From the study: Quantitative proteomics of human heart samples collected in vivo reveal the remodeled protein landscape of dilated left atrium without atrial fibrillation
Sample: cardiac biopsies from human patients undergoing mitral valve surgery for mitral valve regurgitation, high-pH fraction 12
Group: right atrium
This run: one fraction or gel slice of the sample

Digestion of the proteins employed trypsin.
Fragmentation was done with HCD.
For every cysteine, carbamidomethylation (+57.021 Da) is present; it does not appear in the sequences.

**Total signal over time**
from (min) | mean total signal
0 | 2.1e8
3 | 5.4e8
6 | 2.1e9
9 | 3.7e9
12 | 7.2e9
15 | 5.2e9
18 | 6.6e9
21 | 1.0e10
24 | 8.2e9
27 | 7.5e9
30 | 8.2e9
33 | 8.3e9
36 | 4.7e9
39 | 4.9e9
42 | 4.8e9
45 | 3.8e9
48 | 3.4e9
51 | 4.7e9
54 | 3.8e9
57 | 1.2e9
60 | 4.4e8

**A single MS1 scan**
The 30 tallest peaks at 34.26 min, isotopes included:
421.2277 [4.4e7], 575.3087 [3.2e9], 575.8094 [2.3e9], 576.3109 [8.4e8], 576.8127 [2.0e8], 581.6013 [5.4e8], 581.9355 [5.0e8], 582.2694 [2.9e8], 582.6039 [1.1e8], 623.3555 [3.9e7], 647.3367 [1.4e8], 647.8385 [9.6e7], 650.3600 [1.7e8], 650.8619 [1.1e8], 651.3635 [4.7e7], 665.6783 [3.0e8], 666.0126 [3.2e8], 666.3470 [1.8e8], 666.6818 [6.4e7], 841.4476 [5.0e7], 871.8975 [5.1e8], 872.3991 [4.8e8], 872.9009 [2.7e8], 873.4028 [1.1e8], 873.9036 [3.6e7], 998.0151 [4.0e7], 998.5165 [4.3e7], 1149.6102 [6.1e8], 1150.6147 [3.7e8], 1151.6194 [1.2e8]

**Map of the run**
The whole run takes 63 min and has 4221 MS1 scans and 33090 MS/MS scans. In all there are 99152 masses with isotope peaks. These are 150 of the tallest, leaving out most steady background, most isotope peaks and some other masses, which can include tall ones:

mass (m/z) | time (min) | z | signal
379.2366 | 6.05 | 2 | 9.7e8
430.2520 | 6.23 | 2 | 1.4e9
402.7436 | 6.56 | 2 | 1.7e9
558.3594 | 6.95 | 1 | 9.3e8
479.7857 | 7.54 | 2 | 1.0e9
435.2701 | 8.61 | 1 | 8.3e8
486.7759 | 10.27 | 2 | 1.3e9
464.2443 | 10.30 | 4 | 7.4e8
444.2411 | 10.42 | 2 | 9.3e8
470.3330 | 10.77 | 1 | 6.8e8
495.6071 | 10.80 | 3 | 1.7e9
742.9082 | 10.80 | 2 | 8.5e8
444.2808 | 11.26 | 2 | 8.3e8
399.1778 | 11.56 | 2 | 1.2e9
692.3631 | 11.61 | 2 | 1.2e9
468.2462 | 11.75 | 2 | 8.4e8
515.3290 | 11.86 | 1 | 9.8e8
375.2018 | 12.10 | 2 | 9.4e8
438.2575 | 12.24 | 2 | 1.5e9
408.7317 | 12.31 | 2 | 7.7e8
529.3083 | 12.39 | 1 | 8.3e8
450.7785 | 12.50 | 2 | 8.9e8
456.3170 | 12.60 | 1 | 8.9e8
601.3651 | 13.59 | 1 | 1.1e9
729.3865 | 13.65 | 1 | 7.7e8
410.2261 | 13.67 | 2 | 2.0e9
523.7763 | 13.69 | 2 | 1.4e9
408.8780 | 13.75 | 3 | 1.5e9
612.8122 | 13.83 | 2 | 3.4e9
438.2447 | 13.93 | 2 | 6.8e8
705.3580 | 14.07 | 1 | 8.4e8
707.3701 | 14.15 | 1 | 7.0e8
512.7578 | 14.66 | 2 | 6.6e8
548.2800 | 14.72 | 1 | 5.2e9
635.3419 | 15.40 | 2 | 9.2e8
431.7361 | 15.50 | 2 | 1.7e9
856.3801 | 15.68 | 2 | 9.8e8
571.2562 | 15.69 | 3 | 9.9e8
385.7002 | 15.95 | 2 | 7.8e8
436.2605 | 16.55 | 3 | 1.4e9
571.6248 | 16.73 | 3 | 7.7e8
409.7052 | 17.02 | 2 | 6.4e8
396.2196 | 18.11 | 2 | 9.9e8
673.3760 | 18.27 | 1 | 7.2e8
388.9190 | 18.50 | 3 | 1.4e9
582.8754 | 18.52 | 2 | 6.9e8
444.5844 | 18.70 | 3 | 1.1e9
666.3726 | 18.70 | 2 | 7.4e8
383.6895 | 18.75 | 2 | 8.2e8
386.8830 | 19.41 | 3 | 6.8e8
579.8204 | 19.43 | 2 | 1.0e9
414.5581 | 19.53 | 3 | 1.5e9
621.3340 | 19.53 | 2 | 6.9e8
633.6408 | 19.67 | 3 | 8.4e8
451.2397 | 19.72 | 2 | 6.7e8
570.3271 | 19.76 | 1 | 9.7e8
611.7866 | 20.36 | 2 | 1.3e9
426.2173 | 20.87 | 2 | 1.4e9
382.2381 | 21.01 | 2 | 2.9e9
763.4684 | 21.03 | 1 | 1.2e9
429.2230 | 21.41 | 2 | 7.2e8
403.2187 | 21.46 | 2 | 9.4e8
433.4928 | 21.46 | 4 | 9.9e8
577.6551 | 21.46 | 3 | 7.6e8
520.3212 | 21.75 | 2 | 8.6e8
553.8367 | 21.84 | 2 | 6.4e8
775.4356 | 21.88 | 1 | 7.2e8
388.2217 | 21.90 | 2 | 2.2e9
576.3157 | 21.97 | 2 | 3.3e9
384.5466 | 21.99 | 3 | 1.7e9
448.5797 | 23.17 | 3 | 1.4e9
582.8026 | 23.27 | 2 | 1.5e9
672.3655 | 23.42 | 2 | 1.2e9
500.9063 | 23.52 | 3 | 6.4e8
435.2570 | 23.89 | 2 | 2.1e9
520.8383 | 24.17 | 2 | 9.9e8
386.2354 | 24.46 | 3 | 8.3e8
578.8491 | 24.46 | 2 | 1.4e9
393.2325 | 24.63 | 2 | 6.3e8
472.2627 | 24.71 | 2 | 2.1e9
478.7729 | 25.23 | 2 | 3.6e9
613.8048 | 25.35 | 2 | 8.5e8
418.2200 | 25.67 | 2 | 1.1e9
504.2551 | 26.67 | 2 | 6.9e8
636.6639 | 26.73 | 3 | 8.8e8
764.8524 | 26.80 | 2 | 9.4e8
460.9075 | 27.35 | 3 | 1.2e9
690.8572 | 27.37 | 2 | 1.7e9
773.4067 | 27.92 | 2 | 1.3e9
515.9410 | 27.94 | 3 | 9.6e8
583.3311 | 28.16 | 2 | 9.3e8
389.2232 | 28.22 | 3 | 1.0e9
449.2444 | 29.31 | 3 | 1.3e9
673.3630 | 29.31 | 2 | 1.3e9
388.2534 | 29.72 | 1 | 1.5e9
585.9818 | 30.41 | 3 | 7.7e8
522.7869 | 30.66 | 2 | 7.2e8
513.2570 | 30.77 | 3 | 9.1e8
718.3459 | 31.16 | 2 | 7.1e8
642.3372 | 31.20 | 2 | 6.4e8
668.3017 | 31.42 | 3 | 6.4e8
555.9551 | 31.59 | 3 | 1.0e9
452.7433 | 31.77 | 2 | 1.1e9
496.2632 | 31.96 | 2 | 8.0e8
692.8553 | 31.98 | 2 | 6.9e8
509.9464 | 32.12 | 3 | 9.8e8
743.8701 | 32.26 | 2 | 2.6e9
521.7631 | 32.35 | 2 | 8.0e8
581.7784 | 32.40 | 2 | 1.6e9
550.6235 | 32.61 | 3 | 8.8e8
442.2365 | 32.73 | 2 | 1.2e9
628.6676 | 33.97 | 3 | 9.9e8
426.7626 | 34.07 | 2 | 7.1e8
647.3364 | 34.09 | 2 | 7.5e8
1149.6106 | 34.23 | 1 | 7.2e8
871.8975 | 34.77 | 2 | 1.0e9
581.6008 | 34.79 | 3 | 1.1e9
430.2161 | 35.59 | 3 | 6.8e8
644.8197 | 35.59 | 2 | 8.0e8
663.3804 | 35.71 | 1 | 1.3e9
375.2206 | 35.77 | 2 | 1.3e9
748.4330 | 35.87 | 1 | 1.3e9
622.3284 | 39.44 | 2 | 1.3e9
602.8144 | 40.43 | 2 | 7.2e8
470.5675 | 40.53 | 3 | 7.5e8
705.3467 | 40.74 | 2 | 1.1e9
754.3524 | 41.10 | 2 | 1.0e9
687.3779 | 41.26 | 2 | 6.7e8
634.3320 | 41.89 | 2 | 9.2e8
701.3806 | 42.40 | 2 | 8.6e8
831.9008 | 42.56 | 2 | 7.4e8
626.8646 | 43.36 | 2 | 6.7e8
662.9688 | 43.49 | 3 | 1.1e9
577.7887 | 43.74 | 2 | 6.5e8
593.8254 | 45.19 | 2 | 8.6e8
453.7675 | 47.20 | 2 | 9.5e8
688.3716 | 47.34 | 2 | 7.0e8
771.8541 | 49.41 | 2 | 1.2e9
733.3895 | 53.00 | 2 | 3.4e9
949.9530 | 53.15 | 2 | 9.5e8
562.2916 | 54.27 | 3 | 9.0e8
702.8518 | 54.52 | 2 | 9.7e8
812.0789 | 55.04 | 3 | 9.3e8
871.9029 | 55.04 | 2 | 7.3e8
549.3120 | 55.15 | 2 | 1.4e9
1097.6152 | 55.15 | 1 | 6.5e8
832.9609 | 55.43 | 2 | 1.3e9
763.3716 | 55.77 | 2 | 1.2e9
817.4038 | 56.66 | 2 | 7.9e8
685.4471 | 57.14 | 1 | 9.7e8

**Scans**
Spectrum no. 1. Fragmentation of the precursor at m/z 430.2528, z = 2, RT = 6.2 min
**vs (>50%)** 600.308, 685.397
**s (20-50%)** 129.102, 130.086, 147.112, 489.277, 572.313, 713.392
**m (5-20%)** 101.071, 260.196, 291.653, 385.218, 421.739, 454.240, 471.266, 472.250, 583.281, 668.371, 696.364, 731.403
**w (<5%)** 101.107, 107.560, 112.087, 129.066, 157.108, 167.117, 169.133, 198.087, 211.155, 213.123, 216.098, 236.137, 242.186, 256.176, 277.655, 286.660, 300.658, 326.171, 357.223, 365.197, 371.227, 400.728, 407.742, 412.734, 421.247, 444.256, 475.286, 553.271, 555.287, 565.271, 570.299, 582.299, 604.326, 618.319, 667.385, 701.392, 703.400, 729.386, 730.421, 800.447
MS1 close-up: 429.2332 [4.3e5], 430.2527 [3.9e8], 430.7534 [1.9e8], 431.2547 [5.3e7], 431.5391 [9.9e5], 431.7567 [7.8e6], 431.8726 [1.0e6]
Likeliest peptide: RVESQLK
Estimated confidence: almost certain, 99%
Other candidates: n/a
Protein: Aspartate aminotransferase, mitochondrial (GOT2, P00505)
Ions assigned: Q immonium 101.07 | K immonium 101.11 | R-NH3 immonium 112.09 | y1-H2O 129.10 | y1-NH3 130.09 | y1 147.11 | internal SQ-H2O 198.09 | internal SQ 216.10 | y2-H2O 242.19 | b2 256.18 | y2 260.20 | b5-H2O²⁺ 291.65 | b5²⁺ 300.66 | a3 357.22 | y3-NH3 371.23 | b3 385.22 | prec-H2O²⁺ 421.25 | prec-NH3²⁺ 421.74 | a4 444.26 | b4-H2O 454.24 | b4 472.25 | y4 475.29 | a5 572.31 | b5-H2O 582.30 | b5-NH3 583.28 | b5 600.31 | y5 604.33 | a6 685.40 | b6-NH3 696.36 | y6 703.40 | b6 713.39

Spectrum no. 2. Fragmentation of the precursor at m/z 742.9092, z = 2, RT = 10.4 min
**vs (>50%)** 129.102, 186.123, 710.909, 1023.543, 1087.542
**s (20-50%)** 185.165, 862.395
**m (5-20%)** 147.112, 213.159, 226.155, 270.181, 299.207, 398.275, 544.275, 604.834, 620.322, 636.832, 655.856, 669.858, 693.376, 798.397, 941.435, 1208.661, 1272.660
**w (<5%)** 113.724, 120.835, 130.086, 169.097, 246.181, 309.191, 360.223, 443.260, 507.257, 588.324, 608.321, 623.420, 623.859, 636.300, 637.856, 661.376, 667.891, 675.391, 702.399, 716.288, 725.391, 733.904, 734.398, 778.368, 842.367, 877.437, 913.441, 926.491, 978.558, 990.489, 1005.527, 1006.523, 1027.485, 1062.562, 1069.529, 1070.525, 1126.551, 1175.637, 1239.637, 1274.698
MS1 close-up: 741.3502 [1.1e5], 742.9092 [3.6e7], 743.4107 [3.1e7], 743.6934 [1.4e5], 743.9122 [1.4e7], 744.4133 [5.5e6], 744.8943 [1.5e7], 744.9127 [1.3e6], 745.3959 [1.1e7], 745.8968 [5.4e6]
Likeliest peptide: VLGKPKPEEM[Oxidation]NVK
Estimated confidence: almost certain, 99%
Other candidates: n/a
Protein: Myosin light chain 4 (MYL4, P12829)
Ions assigned: y1-H2O 129.10 | y1-NH3 130.09 | y1 147.11 | a2 185.17 | internal GK 186.12 | b2 213.16 | internal KP 226.16 | y2 246.18 | b3 270.18 | internal LGK 299.21 | y3 360.22 | b4 398.28 | y4-CH4SO 443.26 | y4 507.26 | y9²⁺ 544.28 | y11-CH4SO²⁺ 604.83 | y10²⁺ 608.32 | b11²⁺ 620.32 | b6 623.42 | y5 636.30 | y11²⁺ 636.83 | y12-CH4SO²⁺ 661.38 | b12²⁺ 669.86 | y12²⁺ 693.38 | prec-CH4SO²⁺ 710.91 | internal PEEM[Oxidation]NV 716.29 | prec-H2O²⁺ 733.90 | prec-NH3²⁺ 734.40 | y7-CH4SO 798.40 | y7 862.40 | y8-CH4SO 926.49 | b9 978.56 | y8 990.49 | y9-CH4SO 1023.54 | y9-H2O 1069.53 | y9-NH3 1070.53 | y9 1087.54 | b11-CH4SO 1175.64 | y11-CH4SO 1208.66 | b11 1239.64 | y11 1272.66

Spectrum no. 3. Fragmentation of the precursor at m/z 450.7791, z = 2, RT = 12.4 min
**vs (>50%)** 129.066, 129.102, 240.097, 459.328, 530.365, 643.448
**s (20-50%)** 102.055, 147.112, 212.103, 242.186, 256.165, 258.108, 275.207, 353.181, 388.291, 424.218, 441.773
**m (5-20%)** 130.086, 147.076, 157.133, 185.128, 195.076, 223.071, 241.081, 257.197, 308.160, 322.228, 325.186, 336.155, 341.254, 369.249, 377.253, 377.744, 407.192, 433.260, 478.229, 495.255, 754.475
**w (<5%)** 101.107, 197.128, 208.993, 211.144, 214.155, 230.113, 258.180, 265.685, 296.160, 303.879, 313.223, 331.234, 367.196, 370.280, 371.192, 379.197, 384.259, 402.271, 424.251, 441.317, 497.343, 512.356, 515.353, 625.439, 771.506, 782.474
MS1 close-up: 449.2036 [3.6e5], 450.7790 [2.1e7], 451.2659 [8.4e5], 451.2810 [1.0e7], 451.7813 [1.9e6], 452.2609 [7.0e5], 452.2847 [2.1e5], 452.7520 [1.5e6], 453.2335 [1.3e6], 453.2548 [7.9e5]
Likeliest peptide: EQLAALKK
Estimated confidence: almost certain, 99%
Other candidates: n/a
Protein: ATPase inhibitor, mitochondrial (ATP5IF1, Q9UII2)
Ions assigned: K immonium 101.11 | a1 102.06 | y1-H2O 129.10 | y1-NH3 130.09 | y1 147.11 | internal LA-CO 157.13 | internal LA 185.13 | a2 230.11 | b2-H2O 240.10 | b2-NH3 241.08 | internal LK 242.19 | internal LAA 256.17 | y2-H2O 257.20 | b2 258.11 | y2-NH3 258.18 | y5²⁺ 265.69 | y2 275.21 | internal ALK 313.22 | y6²⁺ 322.23 | b3-H2O 353.18 | internal LAAL 369.25 | y3-H2O 370.28 | b3 371.19 | y7-NH3²⁺ 377.74 | internal AALK 384.26 | y3 388.29 | b4-H2O 424.22 | y4-H2O 441.32 | prec-H2O²⁺ 441.77 | y4 459.33 | b5-H2O 495.26 | y5 530.37 | y6 643.45 | y7-NH3 754.48 | y7 771.51

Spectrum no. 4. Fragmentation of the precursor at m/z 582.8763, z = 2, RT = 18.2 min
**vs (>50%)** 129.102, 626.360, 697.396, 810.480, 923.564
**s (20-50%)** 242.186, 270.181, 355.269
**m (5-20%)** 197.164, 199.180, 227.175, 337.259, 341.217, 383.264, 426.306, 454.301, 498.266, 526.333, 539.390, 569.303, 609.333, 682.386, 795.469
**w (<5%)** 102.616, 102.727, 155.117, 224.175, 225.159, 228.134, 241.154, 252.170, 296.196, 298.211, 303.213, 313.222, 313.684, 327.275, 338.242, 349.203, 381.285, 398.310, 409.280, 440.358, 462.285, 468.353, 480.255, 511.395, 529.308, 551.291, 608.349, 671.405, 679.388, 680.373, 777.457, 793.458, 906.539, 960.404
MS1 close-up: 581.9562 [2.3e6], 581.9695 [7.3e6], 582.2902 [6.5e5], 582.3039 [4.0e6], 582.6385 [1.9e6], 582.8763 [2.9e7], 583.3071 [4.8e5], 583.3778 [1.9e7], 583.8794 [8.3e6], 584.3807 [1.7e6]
Likeliest peptide: IKIIAPPERK
Estimated confidence: almost certain, 99%
Other candidates: n/a
Protein: Actin, alpha cardiac muscle 1 (ACTC1, P68032) (or a close relative)
Ions assigned: y1-H2O 129.10 | internal II-CO 199.18 | b2-H2O 224.18 | b2-NH3 225.16 | internal II 227.18 | b2 242.19 | internal IIA 298.21 | y2 303.21 | y5²⁺ 313.68 | a3 327.28 | b3-H2O 337.26 | b3-NH3 338.24 | y6²⁺ 349.20 | b3 355.27 | internal KIIA 426.31 | a4 440.36 | y8²⁺ 462.29 | b4 468.35 | internal PPER 480.26 | a5 511.40 | y9²⁺ 526.33 | y4 529.31 | b5 539.39 | y5-H2O 608.35 | y5-NH3 609.33 | y5 626.36 | y6-H2O 679.39 | y6-NH3 680.37 | y6 697.40 | y7-NH3 793.46 | y7 810.48 | y8-NH3 906.54 | y8 923.56

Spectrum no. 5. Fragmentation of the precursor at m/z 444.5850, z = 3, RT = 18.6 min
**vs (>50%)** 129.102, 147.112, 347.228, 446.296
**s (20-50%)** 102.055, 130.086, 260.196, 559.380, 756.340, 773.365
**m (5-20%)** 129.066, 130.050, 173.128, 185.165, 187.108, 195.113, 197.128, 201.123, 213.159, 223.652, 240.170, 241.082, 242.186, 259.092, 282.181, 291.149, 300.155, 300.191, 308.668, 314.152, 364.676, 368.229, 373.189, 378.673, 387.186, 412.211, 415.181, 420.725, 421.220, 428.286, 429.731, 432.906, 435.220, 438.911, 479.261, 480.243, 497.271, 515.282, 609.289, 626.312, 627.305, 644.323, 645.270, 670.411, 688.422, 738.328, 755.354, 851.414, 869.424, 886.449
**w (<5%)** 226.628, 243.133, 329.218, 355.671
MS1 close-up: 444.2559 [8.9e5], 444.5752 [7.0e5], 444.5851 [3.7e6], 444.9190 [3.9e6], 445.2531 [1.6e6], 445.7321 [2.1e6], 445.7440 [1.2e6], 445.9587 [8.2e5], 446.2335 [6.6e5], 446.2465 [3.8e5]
Likeliest peptide: KKEEEELVSLK
Estimated confidence: almost certain, 99%
Other candidates: n/a
Protein: Troponin T, cardiac muscle (TNNT2, P45379)
Ions assigned: E immonium 102.06 | b2²⁺ 129.10 | y1-NH3 130.09 | y1 147.11 | internal SL-CO 173.13 | internal LV-CO 185.17 | internal VS 187.11 | internal SL 201.12 | internal LV 213.16 | y4²⁺ 223.65 | b2-NH3 240.17 | internal EE-H2O 241.08 | y2-H2O 242.19 | internal EL 243.13 | internal EE 259.09 | y2 260.20 | internal LVS-H2O 282.18 | internal LVS 300.19 | b5-NH3²⁺ 314.15 | y3-H2O 329.22 | y3 347.23 | b3-H2O 368.23 | b6-NH3²⁺ 378.67 | b6²⁺ 387.19 | y4-H2O 428.29 | b7-NH3²⁺ 435.22 | prec-NH3³⁺ 438.91 | y4 446.30 | b4-H2O 497.27 | b4 515.28 | y5 559.38 | b5-H2O 626.31 | b5 644.32 | y6-H2O 670.41 | y6 688.42 | b6-H2O 755.35 | b6-NH3 756.34 | b6 773.37 | b7-NH3 869.42 | b7 886.45

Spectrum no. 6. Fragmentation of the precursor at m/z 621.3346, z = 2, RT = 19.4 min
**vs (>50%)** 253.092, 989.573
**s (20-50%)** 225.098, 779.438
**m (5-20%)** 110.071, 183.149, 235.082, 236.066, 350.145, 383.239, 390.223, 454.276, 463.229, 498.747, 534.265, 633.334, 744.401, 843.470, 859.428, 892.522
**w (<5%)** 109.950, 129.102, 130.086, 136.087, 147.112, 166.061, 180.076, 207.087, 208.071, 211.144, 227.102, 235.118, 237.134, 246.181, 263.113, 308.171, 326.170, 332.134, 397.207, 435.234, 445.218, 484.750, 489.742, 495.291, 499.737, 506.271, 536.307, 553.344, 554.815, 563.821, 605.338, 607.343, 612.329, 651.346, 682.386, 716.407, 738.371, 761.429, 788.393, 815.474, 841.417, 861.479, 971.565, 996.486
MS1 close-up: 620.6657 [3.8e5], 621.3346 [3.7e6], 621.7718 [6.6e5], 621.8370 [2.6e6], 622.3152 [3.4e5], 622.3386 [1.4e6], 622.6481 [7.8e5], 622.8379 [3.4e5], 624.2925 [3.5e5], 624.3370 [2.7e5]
Likeliest peptide: DHPLPEVAHVK
Estimated confidence: almost certain, 99%
Other candidates: n/a
Protein: Cytochrome c oxidase subunit 4 isoform 1, mitochondrial (COX4I1, P13073)
Ions assigned: H immonium 110.07 | y1-H2O 129.10 | y1-NH3 130.09 | y1 147.11 | internal PL-CO 183.15 | internal PL 211.14 | a2 225.10 | internal PE 227.10 | b2-H2O 235.08 | internal HP 235.12 | internal HV 237.13 | y2 246.18 | b2 253.09 | internal VAH 308.17 | internal PEV 326.17 | b3-H2O 332.13 | b3 350.15 | y3 383.24 | y7²⁺ 390.22 | internal PEVA 397.21 | a4 435.23 | b4-H2O 445.22 | y4 454.28 | b4 463.23 | b9-H2O²⁺ 489.74 | y9²⁺ 495.29 | b9²⁺ 498.75 | internal PEVAH 534.27 | internal PLPEV 536.31 | y5 553.34 | y10-H2O²⁺ 554.82 | y10²⁺ 563.82 | internal PLPEVA 607.34 | prec-H2O²⁺ 612.33 | internal PEVAHV 633.33 | y6 682.39 | y7-H2O 761.43 | y7 779.44 | b7 788.39 | b8-H2O 841.42 | b8 859.43 | y8 892.52 | y9-H2O 971.57 | y9 989.57 | b9 996.49

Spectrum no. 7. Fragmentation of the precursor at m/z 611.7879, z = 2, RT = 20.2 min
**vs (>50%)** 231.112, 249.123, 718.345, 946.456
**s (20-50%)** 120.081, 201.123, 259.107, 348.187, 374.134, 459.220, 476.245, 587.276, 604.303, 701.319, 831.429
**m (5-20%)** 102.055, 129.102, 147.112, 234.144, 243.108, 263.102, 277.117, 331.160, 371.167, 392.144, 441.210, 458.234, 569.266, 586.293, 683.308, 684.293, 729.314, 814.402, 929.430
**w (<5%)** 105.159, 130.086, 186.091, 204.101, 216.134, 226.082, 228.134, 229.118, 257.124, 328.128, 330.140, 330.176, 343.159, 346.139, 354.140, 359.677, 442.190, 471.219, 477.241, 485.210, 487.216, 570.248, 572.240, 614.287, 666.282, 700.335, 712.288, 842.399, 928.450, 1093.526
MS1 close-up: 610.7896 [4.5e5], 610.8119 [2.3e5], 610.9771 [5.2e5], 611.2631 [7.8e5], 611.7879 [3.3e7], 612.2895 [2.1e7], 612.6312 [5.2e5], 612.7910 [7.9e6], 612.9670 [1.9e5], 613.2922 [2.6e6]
Likeliest peptide: EFDINQQNSK
Estimated confidence: almost certain, 99%
Other candidates: n/a
Protein: Myosin-6 (MYH6, P13533)
Ions assigned: a1 102.06 | F immonium 120.08 | y1-H2O 129.10 | y1-NH3 130.09 | y1 147.11 | internal DI-CO 201.12 | y2-H2O 216.13 | internal IN 228.13 | internal DI 229.12 | y2 234.14 | internal NQ 243.11 | a2 249.12 | internal QQ 257.12 | b2-H2O 259.11 | internal FD 263.10 | b2 277.12 | internal QNS 330.14 | y3-H2O 330.18 | y3-NH3 331.16 | internal DIN 343.16 | y3 348.19 | y6²⁺ 359.68 | internal NQQ 371.17 | b3-H2O 374.13 | b3 392.14 | y4-H2O 458.23 | y4-NH3 459.22 | internal DINQ 471.22 | y4 476.25 | internal NQQN 485.21 | b4-H2O 487.22 | y5-H2O 586.29 | y5-NH3 587.28 | y5 604.30 | y6-H2O 700.34 | y6-NH3 701.32 | y6 718.35 | b6-H2O 729.31 | y7-NH3 814.40 | y7 831.43 | y8-H2O 928.45 | y8-NH3 929.43 | y8 946.46 | y9 1093.53

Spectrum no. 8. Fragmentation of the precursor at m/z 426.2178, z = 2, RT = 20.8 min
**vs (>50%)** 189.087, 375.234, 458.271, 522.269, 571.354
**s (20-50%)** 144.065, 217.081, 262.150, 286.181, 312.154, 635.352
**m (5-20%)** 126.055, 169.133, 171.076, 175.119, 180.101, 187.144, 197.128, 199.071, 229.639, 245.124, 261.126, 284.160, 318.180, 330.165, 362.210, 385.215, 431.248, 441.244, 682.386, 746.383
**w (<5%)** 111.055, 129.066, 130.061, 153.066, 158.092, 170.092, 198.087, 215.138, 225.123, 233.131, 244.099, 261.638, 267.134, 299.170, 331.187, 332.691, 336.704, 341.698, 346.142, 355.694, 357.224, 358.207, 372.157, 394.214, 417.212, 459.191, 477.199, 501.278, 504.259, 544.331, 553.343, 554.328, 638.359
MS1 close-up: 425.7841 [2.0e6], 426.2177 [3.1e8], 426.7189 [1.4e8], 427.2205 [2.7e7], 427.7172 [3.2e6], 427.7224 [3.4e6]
Likeliest peptide: DTLM[Oxidation]ISR
Estimated confidence: almost certain, 99%
Other candidates: n/a
Protein: Immunoglobulin gamma-1 heavy chain (P0DOX5) (or a close relative)
Ions assigned: y1-NH3 158.09 | y1 175.12 | internal TL-CO 187.14 | a2 189.09 | internal TL-H2O 197.13 | b2-H2O 199.07 | internal TL 215.14 | b2 217.08 | y4-CH4SO²⁺ 229.64 | internal LM[Oxidation]-CO 233.13 | y2-NH3 245.12 | internal LM[Oxidation] 261.13 | y4²⁺ 261.64 | y2 262.15 | y5-CH4SO²⁺ 286.18 | b3-H2O 312.15 | y5²⁺ 318.18 | b3 330.17 | y3-H2O 357.22 | y3-NH3 358.21 | y3 375.23 | prec-H2O²⁺ 417.21 | y4-CH4SO 458.27 | b4-H2O 459.19 | b4 477.20 | y4-H2O 504.26 | y4 522.27 | y5-CH4SO 571.35 | y5 635.35

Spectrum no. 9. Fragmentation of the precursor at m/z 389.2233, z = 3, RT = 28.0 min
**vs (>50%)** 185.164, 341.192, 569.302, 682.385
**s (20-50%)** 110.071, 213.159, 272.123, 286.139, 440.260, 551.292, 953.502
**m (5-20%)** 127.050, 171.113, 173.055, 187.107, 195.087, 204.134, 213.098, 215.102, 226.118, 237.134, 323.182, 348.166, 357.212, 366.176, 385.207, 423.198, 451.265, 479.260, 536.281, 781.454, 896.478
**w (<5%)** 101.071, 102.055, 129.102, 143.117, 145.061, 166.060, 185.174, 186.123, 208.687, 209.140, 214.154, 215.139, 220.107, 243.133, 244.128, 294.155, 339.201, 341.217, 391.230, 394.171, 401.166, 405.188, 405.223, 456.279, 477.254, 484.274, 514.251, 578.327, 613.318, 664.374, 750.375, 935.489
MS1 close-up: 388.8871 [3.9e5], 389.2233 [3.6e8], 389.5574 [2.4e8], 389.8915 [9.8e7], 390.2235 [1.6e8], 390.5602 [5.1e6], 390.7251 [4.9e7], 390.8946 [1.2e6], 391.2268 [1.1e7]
Likeliest peptide: VLGDVIEVHGK
Estimated confidence: almost certain, 99%
Other candidates: n/a
Protein: Alpha-crystallin B chain (CRYAB, P02511)
Ions assigned: E immonium 102.06 | H immonium 110.07 | y1-H2O 129.10 | internal LG-CO 143.12 | internal GD-CO 145.06 | internal LG 171.11 | internal GD 173.06 | a2 185.16 | y2-H2O 186.12 | y2-NH3 187.11 | internal HG 195.09 | y2 204.13 | internal VH-CO 209.14 | b2 213.16 | internal DV 215.10 | internal IE-CO 215.14 | internal VH 237.13 | internal IE 243.13 | internal GDV 272.12 | internal LGD 286.14 | internal VHG 294.16 | y3-H2O 323.18 | y3 341.19 | internal EVH-H2O 348.17 | a4 357.21 | internal EVH 366.18 | b4 385.21 | y7²⁺ 391.23 | internal EVHG 423.20 | y4 440.26 | a5 456.28 | y9²⁺ 477.25 | internal IEVH 479.26 | b5 484.27 | y5-H2O 551.29 | y5 569.30 | y6-H2O 664.37 | y6 682.39 | y7 781.45 | y8 896.48 | y9-H2O 935.49 | y9 953.50

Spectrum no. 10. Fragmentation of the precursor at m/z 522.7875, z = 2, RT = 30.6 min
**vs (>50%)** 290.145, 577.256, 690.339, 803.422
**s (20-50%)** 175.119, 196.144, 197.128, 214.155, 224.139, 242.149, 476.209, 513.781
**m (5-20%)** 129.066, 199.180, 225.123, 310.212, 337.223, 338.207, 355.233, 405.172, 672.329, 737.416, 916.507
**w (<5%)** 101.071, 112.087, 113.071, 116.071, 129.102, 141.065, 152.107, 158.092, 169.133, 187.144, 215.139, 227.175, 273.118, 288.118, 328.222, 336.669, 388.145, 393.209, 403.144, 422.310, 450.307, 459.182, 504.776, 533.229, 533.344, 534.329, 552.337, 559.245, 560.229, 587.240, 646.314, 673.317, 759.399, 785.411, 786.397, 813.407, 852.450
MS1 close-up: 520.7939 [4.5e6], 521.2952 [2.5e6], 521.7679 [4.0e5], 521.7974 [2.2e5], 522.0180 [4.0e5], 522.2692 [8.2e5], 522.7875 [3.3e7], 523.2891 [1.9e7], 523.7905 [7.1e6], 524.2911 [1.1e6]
Likeliest peptide: QLLLTADDR
Estimated confidence: almost certain, 99%
Other candidates: n/a
Protein: Fructose-bisphosphate aldolase A (ALDOA, P04075)
Ions assigned: a1 101.07 | R-NH3 immonium 112.09 | y1-NH3 158.09 | y1 175.12 | internal LT-CO 187.14 | internal LT-H2O 197.13 | internal LL-CO 199.18 | a2 214.16 | internal LT 215.14 | b2-H2O 224.14 | b2-NH3 225.12 | internal LL 227.18 | b2 242.15 | y2-NH3 273.12 | internal TAD 288.12 | y2 290.15 | internal LLT-H2O 310.21 | internal LLT 328.22 | y6-H2O²⁺ 336.67 | b3-H2O 337.22 | b3-NH3 338.21 | b3 355.23 | y3-NH3 388.15 | y7-H2O²⁺ 393.21 | internal TADD 403.14 | y3 405.17 | b4-H2O 450.31 | y4-NH3 459.18 | y4 476.21 | prec-H2O²⁺ 513.78 | b5-NH3 552.34 | y5-H2O 559.25 | y5-NH3 560.23 | y5 577.26 | y6-H2O 672.33 | y6-NH3 673.32 | y6 690.34 | b7-H2O 737.42 | y7-H2O 785.41 | y7-NH3 786.40 | y7 803.42 | b8-H2O 852.45 | y8 916.51

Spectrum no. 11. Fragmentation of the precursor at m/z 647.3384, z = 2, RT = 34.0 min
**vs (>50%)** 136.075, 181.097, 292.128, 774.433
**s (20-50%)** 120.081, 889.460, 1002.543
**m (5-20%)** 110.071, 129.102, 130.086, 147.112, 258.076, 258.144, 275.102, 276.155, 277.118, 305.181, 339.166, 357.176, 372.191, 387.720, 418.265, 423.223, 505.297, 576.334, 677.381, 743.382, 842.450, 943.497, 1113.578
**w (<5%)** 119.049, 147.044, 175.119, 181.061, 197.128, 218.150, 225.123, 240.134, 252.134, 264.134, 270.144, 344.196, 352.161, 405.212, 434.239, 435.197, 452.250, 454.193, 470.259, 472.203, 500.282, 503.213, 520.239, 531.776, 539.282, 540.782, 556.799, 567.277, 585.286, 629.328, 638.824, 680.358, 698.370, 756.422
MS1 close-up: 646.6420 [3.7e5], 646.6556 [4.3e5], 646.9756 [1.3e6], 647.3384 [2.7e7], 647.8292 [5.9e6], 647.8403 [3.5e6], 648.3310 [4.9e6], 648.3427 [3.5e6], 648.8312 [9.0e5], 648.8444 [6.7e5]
Likeliest peptide: YQLDPTASISAK
Estimated confidence: almost certain, 99%
Other candidates: n/a
Protein: Non-selective voltage-gated ion channel VDAC2 (VDAC2, P45880)
Ions assigned: y1-H2O 129.10 | y1-NH3 130.09 | Y immonium 136.08 | y1 147.11 | y2 218.15 | internal PTA-H2O 252.13 | a2 264.13 | internal PTA 270.14 | b2-NH3 275.10 | b2 292.13 | y3 305.18 | internal QLD 357.18 | y8²⁺ 387.72 | b3 405.21 | y4 418.27 | internal PTASI 470.26 | b4-NH3 503.21 | y5 505.30 | b4 520.24 | y11-H2O²⁺ 556.80 | y6 576.33 | prec-NH3²⁺ 638.82 | y7 677.38 | y8-H2O 756.42 | y8 774.43 | y9 889.46 | y10 1002.54 | y11-NH3 1113.58
Likely interfering peptide: VDHTVGWPLDR [z=2] - y1 175.12 | b3 352.16 | y4 500.28 | y6 743.38 | y7 842.45 | y8 943.50

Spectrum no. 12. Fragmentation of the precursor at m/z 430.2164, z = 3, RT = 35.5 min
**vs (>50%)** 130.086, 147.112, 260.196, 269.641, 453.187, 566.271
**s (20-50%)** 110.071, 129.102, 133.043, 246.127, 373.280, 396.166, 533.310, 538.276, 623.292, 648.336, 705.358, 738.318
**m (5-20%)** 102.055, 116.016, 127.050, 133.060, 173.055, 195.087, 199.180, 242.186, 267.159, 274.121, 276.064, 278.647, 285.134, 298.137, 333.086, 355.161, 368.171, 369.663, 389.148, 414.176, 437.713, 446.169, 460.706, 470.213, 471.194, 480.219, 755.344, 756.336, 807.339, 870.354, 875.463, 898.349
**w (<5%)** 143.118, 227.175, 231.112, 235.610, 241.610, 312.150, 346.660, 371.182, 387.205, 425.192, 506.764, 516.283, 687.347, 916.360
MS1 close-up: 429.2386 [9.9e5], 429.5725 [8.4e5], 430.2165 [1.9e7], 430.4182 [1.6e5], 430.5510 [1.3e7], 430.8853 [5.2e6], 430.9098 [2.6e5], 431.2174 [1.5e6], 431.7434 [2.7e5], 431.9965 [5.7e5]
Likeliest peptide: EFHGLGDCIIK
Estimated confidence: almost certain, 99%
Other candidates: n/a
Protein: ADP/ATP translocase 1 (SLC25A4, P12235)
Ions assigned: a1 102.06 | H immonium 110.07 | y1-H2O 129.10 | y1-NH3 130.09 | C(cam) immonium 133.04 | y1 147.11 | internal GD 173.06 | internal HG 195.09 | internal II-CO 199.18 | internal II 227.18 | y2-H2O 242.19 | internal CI-CO 246.13 | y2 260.20 | y4²⁺ 267.16 | internal CI 274.12 | internal DC 276.06 | internal FH 285.13 | b6-H2O²⁺ 312.15 | internal GDC 333.09 | b7-H2O²⁺ 369.66 | y3 373.28 | internal CII 387.21 | internal DCI 389.15 | b3-H2O 396.17 | b3 414.18 | internal LGDC 446.17 | b4-H2O 453.19 | b4 471.19 | y9²⁺ 506.76 | y4-NH3 516.28 | y4 533.31 | b5-H2O 566.27 | b6-H2O 623.29 | y5 648.34 | y6-H2O 687.35 | y6 705.36 | b7-H2O 738.32 | b7 756.34 | y8 875.46 | b8-H2O 898.35 | b8 916.36

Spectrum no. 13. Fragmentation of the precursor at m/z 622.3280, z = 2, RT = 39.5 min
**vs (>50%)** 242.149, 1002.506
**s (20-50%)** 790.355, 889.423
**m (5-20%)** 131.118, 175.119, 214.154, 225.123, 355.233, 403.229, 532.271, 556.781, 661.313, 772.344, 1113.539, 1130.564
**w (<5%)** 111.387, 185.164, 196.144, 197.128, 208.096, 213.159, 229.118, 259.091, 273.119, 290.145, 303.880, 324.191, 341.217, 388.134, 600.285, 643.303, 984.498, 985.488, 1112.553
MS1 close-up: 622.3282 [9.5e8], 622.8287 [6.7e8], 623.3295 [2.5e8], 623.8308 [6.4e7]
Likeliest peptide: IQLVEEELDR
Estimated confidence: almost certain, 99%
Other candidates: n/a
Protein: Tropomyosin alpha-1 chain (TPM1, P09493) (or a close relative)
Ions assigned: y1 175.12 | internal LV-CO 185.16 | internal LV 213.16 | a2 214.15 | b2-NH3 225.12 | internal VE 229.12 | b2 242.15 | internal EE 259.09 | y2-NH3 273.12 | y2 290.15 | internal QLV 341.22 | b3 355.23 | internal EEE 388.13 | y3 403.23 | y4 532.27 | y9-H2O²⁺ 556.78 | y5-H2O 643.30 | y5 661.31 | y6-H2O 772.34 | y6 790.36 | y7 889.42 | y8-H2O 984.50 | y8-NH3 985.49 | y8 1002.51 | y9-H2O 1112.55 | y9-NH3 1113.54 | y9 1130.56

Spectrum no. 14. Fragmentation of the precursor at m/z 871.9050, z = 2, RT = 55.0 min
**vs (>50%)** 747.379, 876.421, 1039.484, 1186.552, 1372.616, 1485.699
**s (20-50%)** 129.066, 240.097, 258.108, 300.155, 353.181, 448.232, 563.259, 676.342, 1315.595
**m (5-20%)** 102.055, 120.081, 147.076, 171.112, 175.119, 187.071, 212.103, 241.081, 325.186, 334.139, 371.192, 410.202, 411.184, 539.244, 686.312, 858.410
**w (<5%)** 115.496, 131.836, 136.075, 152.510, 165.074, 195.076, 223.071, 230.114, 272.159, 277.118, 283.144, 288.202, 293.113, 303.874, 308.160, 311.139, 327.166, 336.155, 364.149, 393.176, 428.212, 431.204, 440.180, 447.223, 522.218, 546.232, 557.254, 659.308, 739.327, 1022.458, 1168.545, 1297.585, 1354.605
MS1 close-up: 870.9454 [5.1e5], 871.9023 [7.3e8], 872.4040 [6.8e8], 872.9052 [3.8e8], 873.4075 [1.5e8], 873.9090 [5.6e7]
Likeliest peptide: EQLGEFYEALDCLR
Estimated confidence: almost certain, 99%
Other candidates: n/a
Protein: Alpha-1-acid glycoprotein 1 (ORM1, P02763)
Ions assigned: a1 102.06 | F immonium 120.08 | Y immonium 136.08 | internal LG 171.11 | y1 175.12 | internal GE 187.07 | a2 230.11 | b2-H2O 240.10 | b2-NH3 241.08 | b2 258.11 | internal EF 277.12 | internal FY-CO 283.14 | y2 288.20 | internal YE 293.11 | internal LGE 300.16 | internal FY 311.14 | internal GEF 334.14 | b3-H2O 353.18 | internal YEA 364.15 | b3 371.19 | b4-H2O 410.20 | b4-NH3 411.18 | b4 428.21 | y3-NH3 431.20 | internal EFY 440.18 | internal LGEF 447.22 | y3 448.23 | b5-H2O 539.24 | y4-NH3 546.23 | b5 557.25 | y4 563.26 | y5 676.34 | b6-H2O 686.31 | y6 747.38 | y7-H2O 858.41 | y7 876.42 | y8-NH3 1022.46 | y8 1039.48 | y9-H2O 1168.55 | y9 1186.55 | y10-H2O 1297.59 | y10 1315.60 | y11-H2O 1354.61 | y11 1372.62 | y12 1485.70

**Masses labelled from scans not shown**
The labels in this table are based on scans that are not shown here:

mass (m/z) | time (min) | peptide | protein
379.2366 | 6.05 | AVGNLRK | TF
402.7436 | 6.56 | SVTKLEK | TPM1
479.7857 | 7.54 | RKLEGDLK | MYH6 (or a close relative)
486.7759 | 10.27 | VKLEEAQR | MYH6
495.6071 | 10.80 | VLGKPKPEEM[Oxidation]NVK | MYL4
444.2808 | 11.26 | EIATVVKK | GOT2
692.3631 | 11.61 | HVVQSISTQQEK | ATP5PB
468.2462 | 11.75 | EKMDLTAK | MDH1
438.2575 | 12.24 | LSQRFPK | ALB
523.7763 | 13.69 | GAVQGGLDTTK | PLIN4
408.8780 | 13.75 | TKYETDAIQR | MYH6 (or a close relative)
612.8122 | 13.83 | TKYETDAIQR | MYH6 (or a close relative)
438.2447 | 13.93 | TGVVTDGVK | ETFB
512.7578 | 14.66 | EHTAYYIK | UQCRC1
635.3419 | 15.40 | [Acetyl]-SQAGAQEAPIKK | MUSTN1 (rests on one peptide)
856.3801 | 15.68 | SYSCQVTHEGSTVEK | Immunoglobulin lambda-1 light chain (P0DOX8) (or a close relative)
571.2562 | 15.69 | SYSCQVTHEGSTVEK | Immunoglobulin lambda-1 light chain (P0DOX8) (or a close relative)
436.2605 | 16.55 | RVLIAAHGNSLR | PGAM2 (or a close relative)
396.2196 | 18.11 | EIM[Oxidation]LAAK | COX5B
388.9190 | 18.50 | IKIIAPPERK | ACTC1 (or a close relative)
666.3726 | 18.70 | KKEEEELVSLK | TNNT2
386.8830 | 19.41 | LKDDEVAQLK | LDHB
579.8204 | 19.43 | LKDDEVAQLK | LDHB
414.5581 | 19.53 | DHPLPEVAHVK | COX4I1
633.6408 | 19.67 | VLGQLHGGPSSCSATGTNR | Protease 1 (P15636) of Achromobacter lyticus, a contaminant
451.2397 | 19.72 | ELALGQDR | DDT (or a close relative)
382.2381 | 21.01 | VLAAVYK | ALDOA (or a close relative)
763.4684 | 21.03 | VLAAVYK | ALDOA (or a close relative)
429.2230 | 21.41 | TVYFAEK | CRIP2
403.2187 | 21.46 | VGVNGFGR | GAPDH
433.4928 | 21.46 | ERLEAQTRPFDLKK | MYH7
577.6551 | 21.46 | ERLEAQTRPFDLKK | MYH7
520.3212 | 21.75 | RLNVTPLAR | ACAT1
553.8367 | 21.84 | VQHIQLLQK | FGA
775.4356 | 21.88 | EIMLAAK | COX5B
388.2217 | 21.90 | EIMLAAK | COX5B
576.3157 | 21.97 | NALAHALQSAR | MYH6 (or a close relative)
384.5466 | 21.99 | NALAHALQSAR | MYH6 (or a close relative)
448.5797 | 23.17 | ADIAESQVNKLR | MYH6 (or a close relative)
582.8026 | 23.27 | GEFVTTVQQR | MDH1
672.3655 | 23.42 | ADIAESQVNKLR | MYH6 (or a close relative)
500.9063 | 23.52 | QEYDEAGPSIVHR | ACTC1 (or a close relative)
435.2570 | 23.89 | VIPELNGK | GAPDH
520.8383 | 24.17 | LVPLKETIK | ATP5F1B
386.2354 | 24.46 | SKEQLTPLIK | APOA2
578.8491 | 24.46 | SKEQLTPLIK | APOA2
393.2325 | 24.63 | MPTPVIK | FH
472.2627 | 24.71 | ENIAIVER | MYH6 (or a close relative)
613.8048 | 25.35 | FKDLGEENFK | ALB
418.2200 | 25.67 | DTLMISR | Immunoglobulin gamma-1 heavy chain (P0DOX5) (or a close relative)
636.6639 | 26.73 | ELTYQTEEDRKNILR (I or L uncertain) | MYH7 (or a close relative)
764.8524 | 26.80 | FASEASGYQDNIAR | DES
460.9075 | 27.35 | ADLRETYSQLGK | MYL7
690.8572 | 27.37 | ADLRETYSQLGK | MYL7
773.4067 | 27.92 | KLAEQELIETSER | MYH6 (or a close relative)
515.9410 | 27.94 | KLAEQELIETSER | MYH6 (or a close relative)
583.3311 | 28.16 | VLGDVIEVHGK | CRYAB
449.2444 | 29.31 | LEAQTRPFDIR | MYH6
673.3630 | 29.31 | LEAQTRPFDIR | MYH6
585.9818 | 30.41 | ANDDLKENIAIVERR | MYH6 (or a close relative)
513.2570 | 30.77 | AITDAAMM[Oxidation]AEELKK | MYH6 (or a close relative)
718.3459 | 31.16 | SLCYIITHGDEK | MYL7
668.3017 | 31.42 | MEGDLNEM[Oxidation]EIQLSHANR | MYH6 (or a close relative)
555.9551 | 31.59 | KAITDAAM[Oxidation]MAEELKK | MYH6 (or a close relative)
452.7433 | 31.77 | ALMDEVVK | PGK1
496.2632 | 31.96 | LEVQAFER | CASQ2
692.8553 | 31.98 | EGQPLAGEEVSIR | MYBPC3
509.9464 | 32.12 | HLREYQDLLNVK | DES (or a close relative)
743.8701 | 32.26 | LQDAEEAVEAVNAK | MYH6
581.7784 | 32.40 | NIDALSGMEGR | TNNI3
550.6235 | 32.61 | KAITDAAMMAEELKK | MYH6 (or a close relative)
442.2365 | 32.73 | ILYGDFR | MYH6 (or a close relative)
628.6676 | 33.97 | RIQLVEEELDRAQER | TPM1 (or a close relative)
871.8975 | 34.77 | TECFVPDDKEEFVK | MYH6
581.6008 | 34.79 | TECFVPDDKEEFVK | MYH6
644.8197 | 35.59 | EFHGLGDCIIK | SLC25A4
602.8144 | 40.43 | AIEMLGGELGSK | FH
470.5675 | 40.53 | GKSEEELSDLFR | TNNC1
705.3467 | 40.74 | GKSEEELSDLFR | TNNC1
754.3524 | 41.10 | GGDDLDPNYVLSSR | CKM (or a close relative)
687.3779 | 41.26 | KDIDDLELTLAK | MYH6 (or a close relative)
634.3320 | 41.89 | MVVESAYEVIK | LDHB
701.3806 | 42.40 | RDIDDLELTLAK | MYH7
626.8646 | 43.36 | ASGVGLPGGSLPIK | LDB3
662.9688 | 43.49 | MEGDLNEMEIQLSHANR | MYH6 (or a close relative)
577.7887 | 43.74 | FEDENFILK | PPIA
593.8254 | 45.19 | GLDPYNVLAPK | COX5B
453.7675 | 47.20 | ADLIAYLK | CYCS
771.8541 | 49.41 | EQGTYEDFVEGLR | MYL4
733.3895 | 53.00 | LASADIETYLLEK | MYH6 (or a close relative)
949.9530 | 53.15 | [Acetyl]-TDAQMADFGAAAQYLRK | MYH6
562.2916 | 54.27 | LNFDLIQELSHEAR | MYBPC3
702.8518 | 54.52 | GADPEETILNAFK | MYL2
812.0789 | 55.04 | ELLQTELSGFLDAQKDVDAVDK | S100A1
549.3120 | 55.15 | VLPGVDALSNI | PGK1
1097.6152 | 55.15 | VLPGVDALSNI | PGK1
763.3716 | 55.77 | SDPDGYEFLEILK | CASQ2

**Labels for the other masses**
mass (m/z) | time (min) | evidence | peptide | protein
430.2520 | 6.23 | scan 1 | RVESQLK | GOT2
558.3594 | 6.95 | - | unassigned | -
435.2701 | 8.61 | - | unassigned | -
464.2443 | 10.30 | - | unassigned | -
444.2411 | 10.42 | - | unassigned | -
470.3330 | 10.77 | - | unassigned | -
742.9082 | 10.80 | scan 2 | VLGKPKPEEM[Oxidation]NVK | MYL4
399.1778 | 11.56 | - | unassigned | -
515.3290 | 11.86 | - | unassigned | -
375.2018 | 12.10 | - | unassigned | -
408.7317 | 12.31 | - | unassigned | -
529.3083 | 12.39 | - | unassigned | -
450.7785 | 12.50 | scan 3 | EQLAALKK | ATP5IF1
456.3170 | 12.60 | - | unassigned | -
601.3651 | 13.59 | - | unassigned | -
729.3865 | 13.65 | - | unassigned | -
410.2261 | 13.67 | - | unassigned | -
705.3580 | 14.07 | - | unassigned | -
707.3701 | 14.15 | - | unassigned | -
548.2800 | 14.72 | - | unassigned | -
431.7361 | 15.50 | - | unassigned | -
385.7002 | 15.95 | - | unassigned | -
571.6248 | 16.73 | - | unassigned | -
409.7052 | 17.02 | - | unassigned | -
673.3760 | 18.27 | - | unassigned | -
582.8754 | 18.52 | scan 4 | IKIIAPPERK | ACTC1 (or a close relative)
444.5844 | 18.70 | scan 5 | KKEEEELVSLK | TNNT2
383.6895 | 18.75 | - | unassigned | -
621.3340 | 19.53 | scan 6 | DHPLPEVAHVK | COX4I1
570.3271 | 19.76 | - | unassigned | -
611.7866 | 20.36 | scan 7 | EFDINQQNSK | MYH6
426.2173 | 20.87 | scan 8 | DTLM[Oxidation]ISR | Immunoglobulin gamma-1 heavy chain (P0DOX5) (or a close relative)
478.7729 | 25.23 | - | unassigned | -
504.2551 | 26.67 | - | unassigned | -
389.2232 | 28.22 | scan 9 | VLGDVIEVHGK | CRYAB
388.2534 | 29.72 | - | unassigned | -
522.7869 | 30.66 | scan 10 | QLLLTADDR | ALDOA
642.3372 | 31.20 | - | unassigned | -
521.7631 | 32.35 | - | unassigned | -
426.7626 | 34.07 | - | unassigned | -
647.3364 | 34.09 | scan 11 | YQLDPTASISAK | VDAC2
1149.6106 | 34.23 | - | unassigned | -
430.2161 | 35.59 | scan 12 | EFHGLGDCIIK | SLC25A4
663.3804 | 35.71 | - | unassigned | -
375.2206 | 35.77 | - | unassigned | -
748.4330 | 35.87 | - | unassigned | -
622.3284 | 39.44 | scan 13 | IQLVEEELDR | TPM1 (or a close relative)
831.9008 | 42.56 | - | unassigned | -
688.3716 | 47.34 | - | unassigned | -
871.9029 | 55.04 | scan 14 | EQLGEFYEALDCLR | ORM1
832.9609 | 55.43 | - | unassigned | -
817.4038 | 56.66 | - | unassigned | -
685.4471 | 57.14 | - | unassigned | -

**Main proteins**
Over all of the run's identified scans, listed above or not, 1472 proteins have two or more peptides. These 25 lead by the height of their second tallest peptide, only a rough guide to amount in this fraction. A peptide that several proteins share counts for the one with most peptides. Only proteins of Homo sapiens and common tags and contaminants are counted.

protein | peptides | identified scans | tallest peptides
Myosin-6 (MYH6, P13533) | 158 | 745 | 3.4e9 3.4e9 3.3e9
Albumin (ALB, P02768) | 57 | 130 | 3.2e9 1.5e9 9.6e8
Actin, alpha cardiac muscle 1 (ACTC1, P68032) | 27 | 70 | 2.3e9 1.4e9 6.4e8
Tropomyosin alpha-1 chain (TPM1, P09493) | 29 | 74 | 1.7e9 1.3e9 9.9e8
Myosin light chain 4 (MYL4, P12829) | 17 | 108 | 1.7e9 1.2e9 3.9e8
Immunoglobulin gamma-1 heavy chain (P0DOX5) (or a close relative) | 12 | 33 | 1.4e9 1.2e9 1.2e9
Phosphoglycerate kinase 1 (PGK1, P00558) | 12 | 43 | 1.4e9 1.1e9 2.8e8
Desmin (DES, P17661) | 22 | 48 | 1.5e9 9.8e8 9.4e8
Glyceraldehyde-3-phosphate dehydrogenase (GAPDH, P04406) | 18 | 80 | 2.1e9 9.4e8 8.6e8
L-lactate dehydrogenase B chain (LDHB, P07195) | 7 | 24 | 1.0e9 9.2e8 1.7e8
Myosin-7 (MYH7, P12883) | 56 | 148 | 9.9e8 8.8e8 8.6e8
Cytochrome c oxidase subunit 5B, mitochondrial (COX5B, P10606) | 6 | 11 | 2.2e9 8.6e8 1.7e8
Malate dehydrogenase, cytoplasmic (MDH1, P40925) | 10 | 24 | 1.5e9 8.4e8 5.5e8
Aspartate aminotransferase, mitochondrial (GOT2, P00505) | 12 | 18 | 1.4e9 8.3e8 3.8e8
Calsequestrin-2 (CASQ2, O14958) | 13 | 41 | 1.2e9 8.0e8 2.6e8
Fructose-bisphosphate aldolase A (ALDOA, P04075) | 18 | 39 | 2.9e9 7.2e8 6.3e8
Myosin regulatory light chain 2, atrial isoform (MYL7, Q01449) | 15 | 46 | 1.7e9 7.1e8 6.5e8
Myosin-binding protein C, cardiac-type (MYBPC3, Q14896) | 30 | 63 | 9.0e8 6.9e8 2.5e8
Serotransferrin (TF, P02787) | 26 | 98 | 9.7e8 6.3e8 1.3e8
Fumarate hydratase, mitochondrial (FH, P07954) | 4 | 9 | 7.2e8 6.3e8 3.6e6
ATP synthase F(1) complex subunit beta, mitochondrial (ATP5F1B, P06576) | 10 | 29 | 9.9e8 5.9e8 4.4e7
Phosphoglycerate mutase 2 (PGAM2, P15259) | 14 | 60 | 1.4e9 5.6e8 8.6e7
Cytochrome c (CYCS, P99999) | 11 | 29 | 9.5e8 5.6e8 8.3e7
LIM domain-binding protein 3 (LDB3, O75112) | 10 | 13 | 6.7e8 5.6e8 2.0e8
Creatine kinase M-type (CKM, P06732) | 21 | 74 | 1.0e9 5.4e8 5.2e8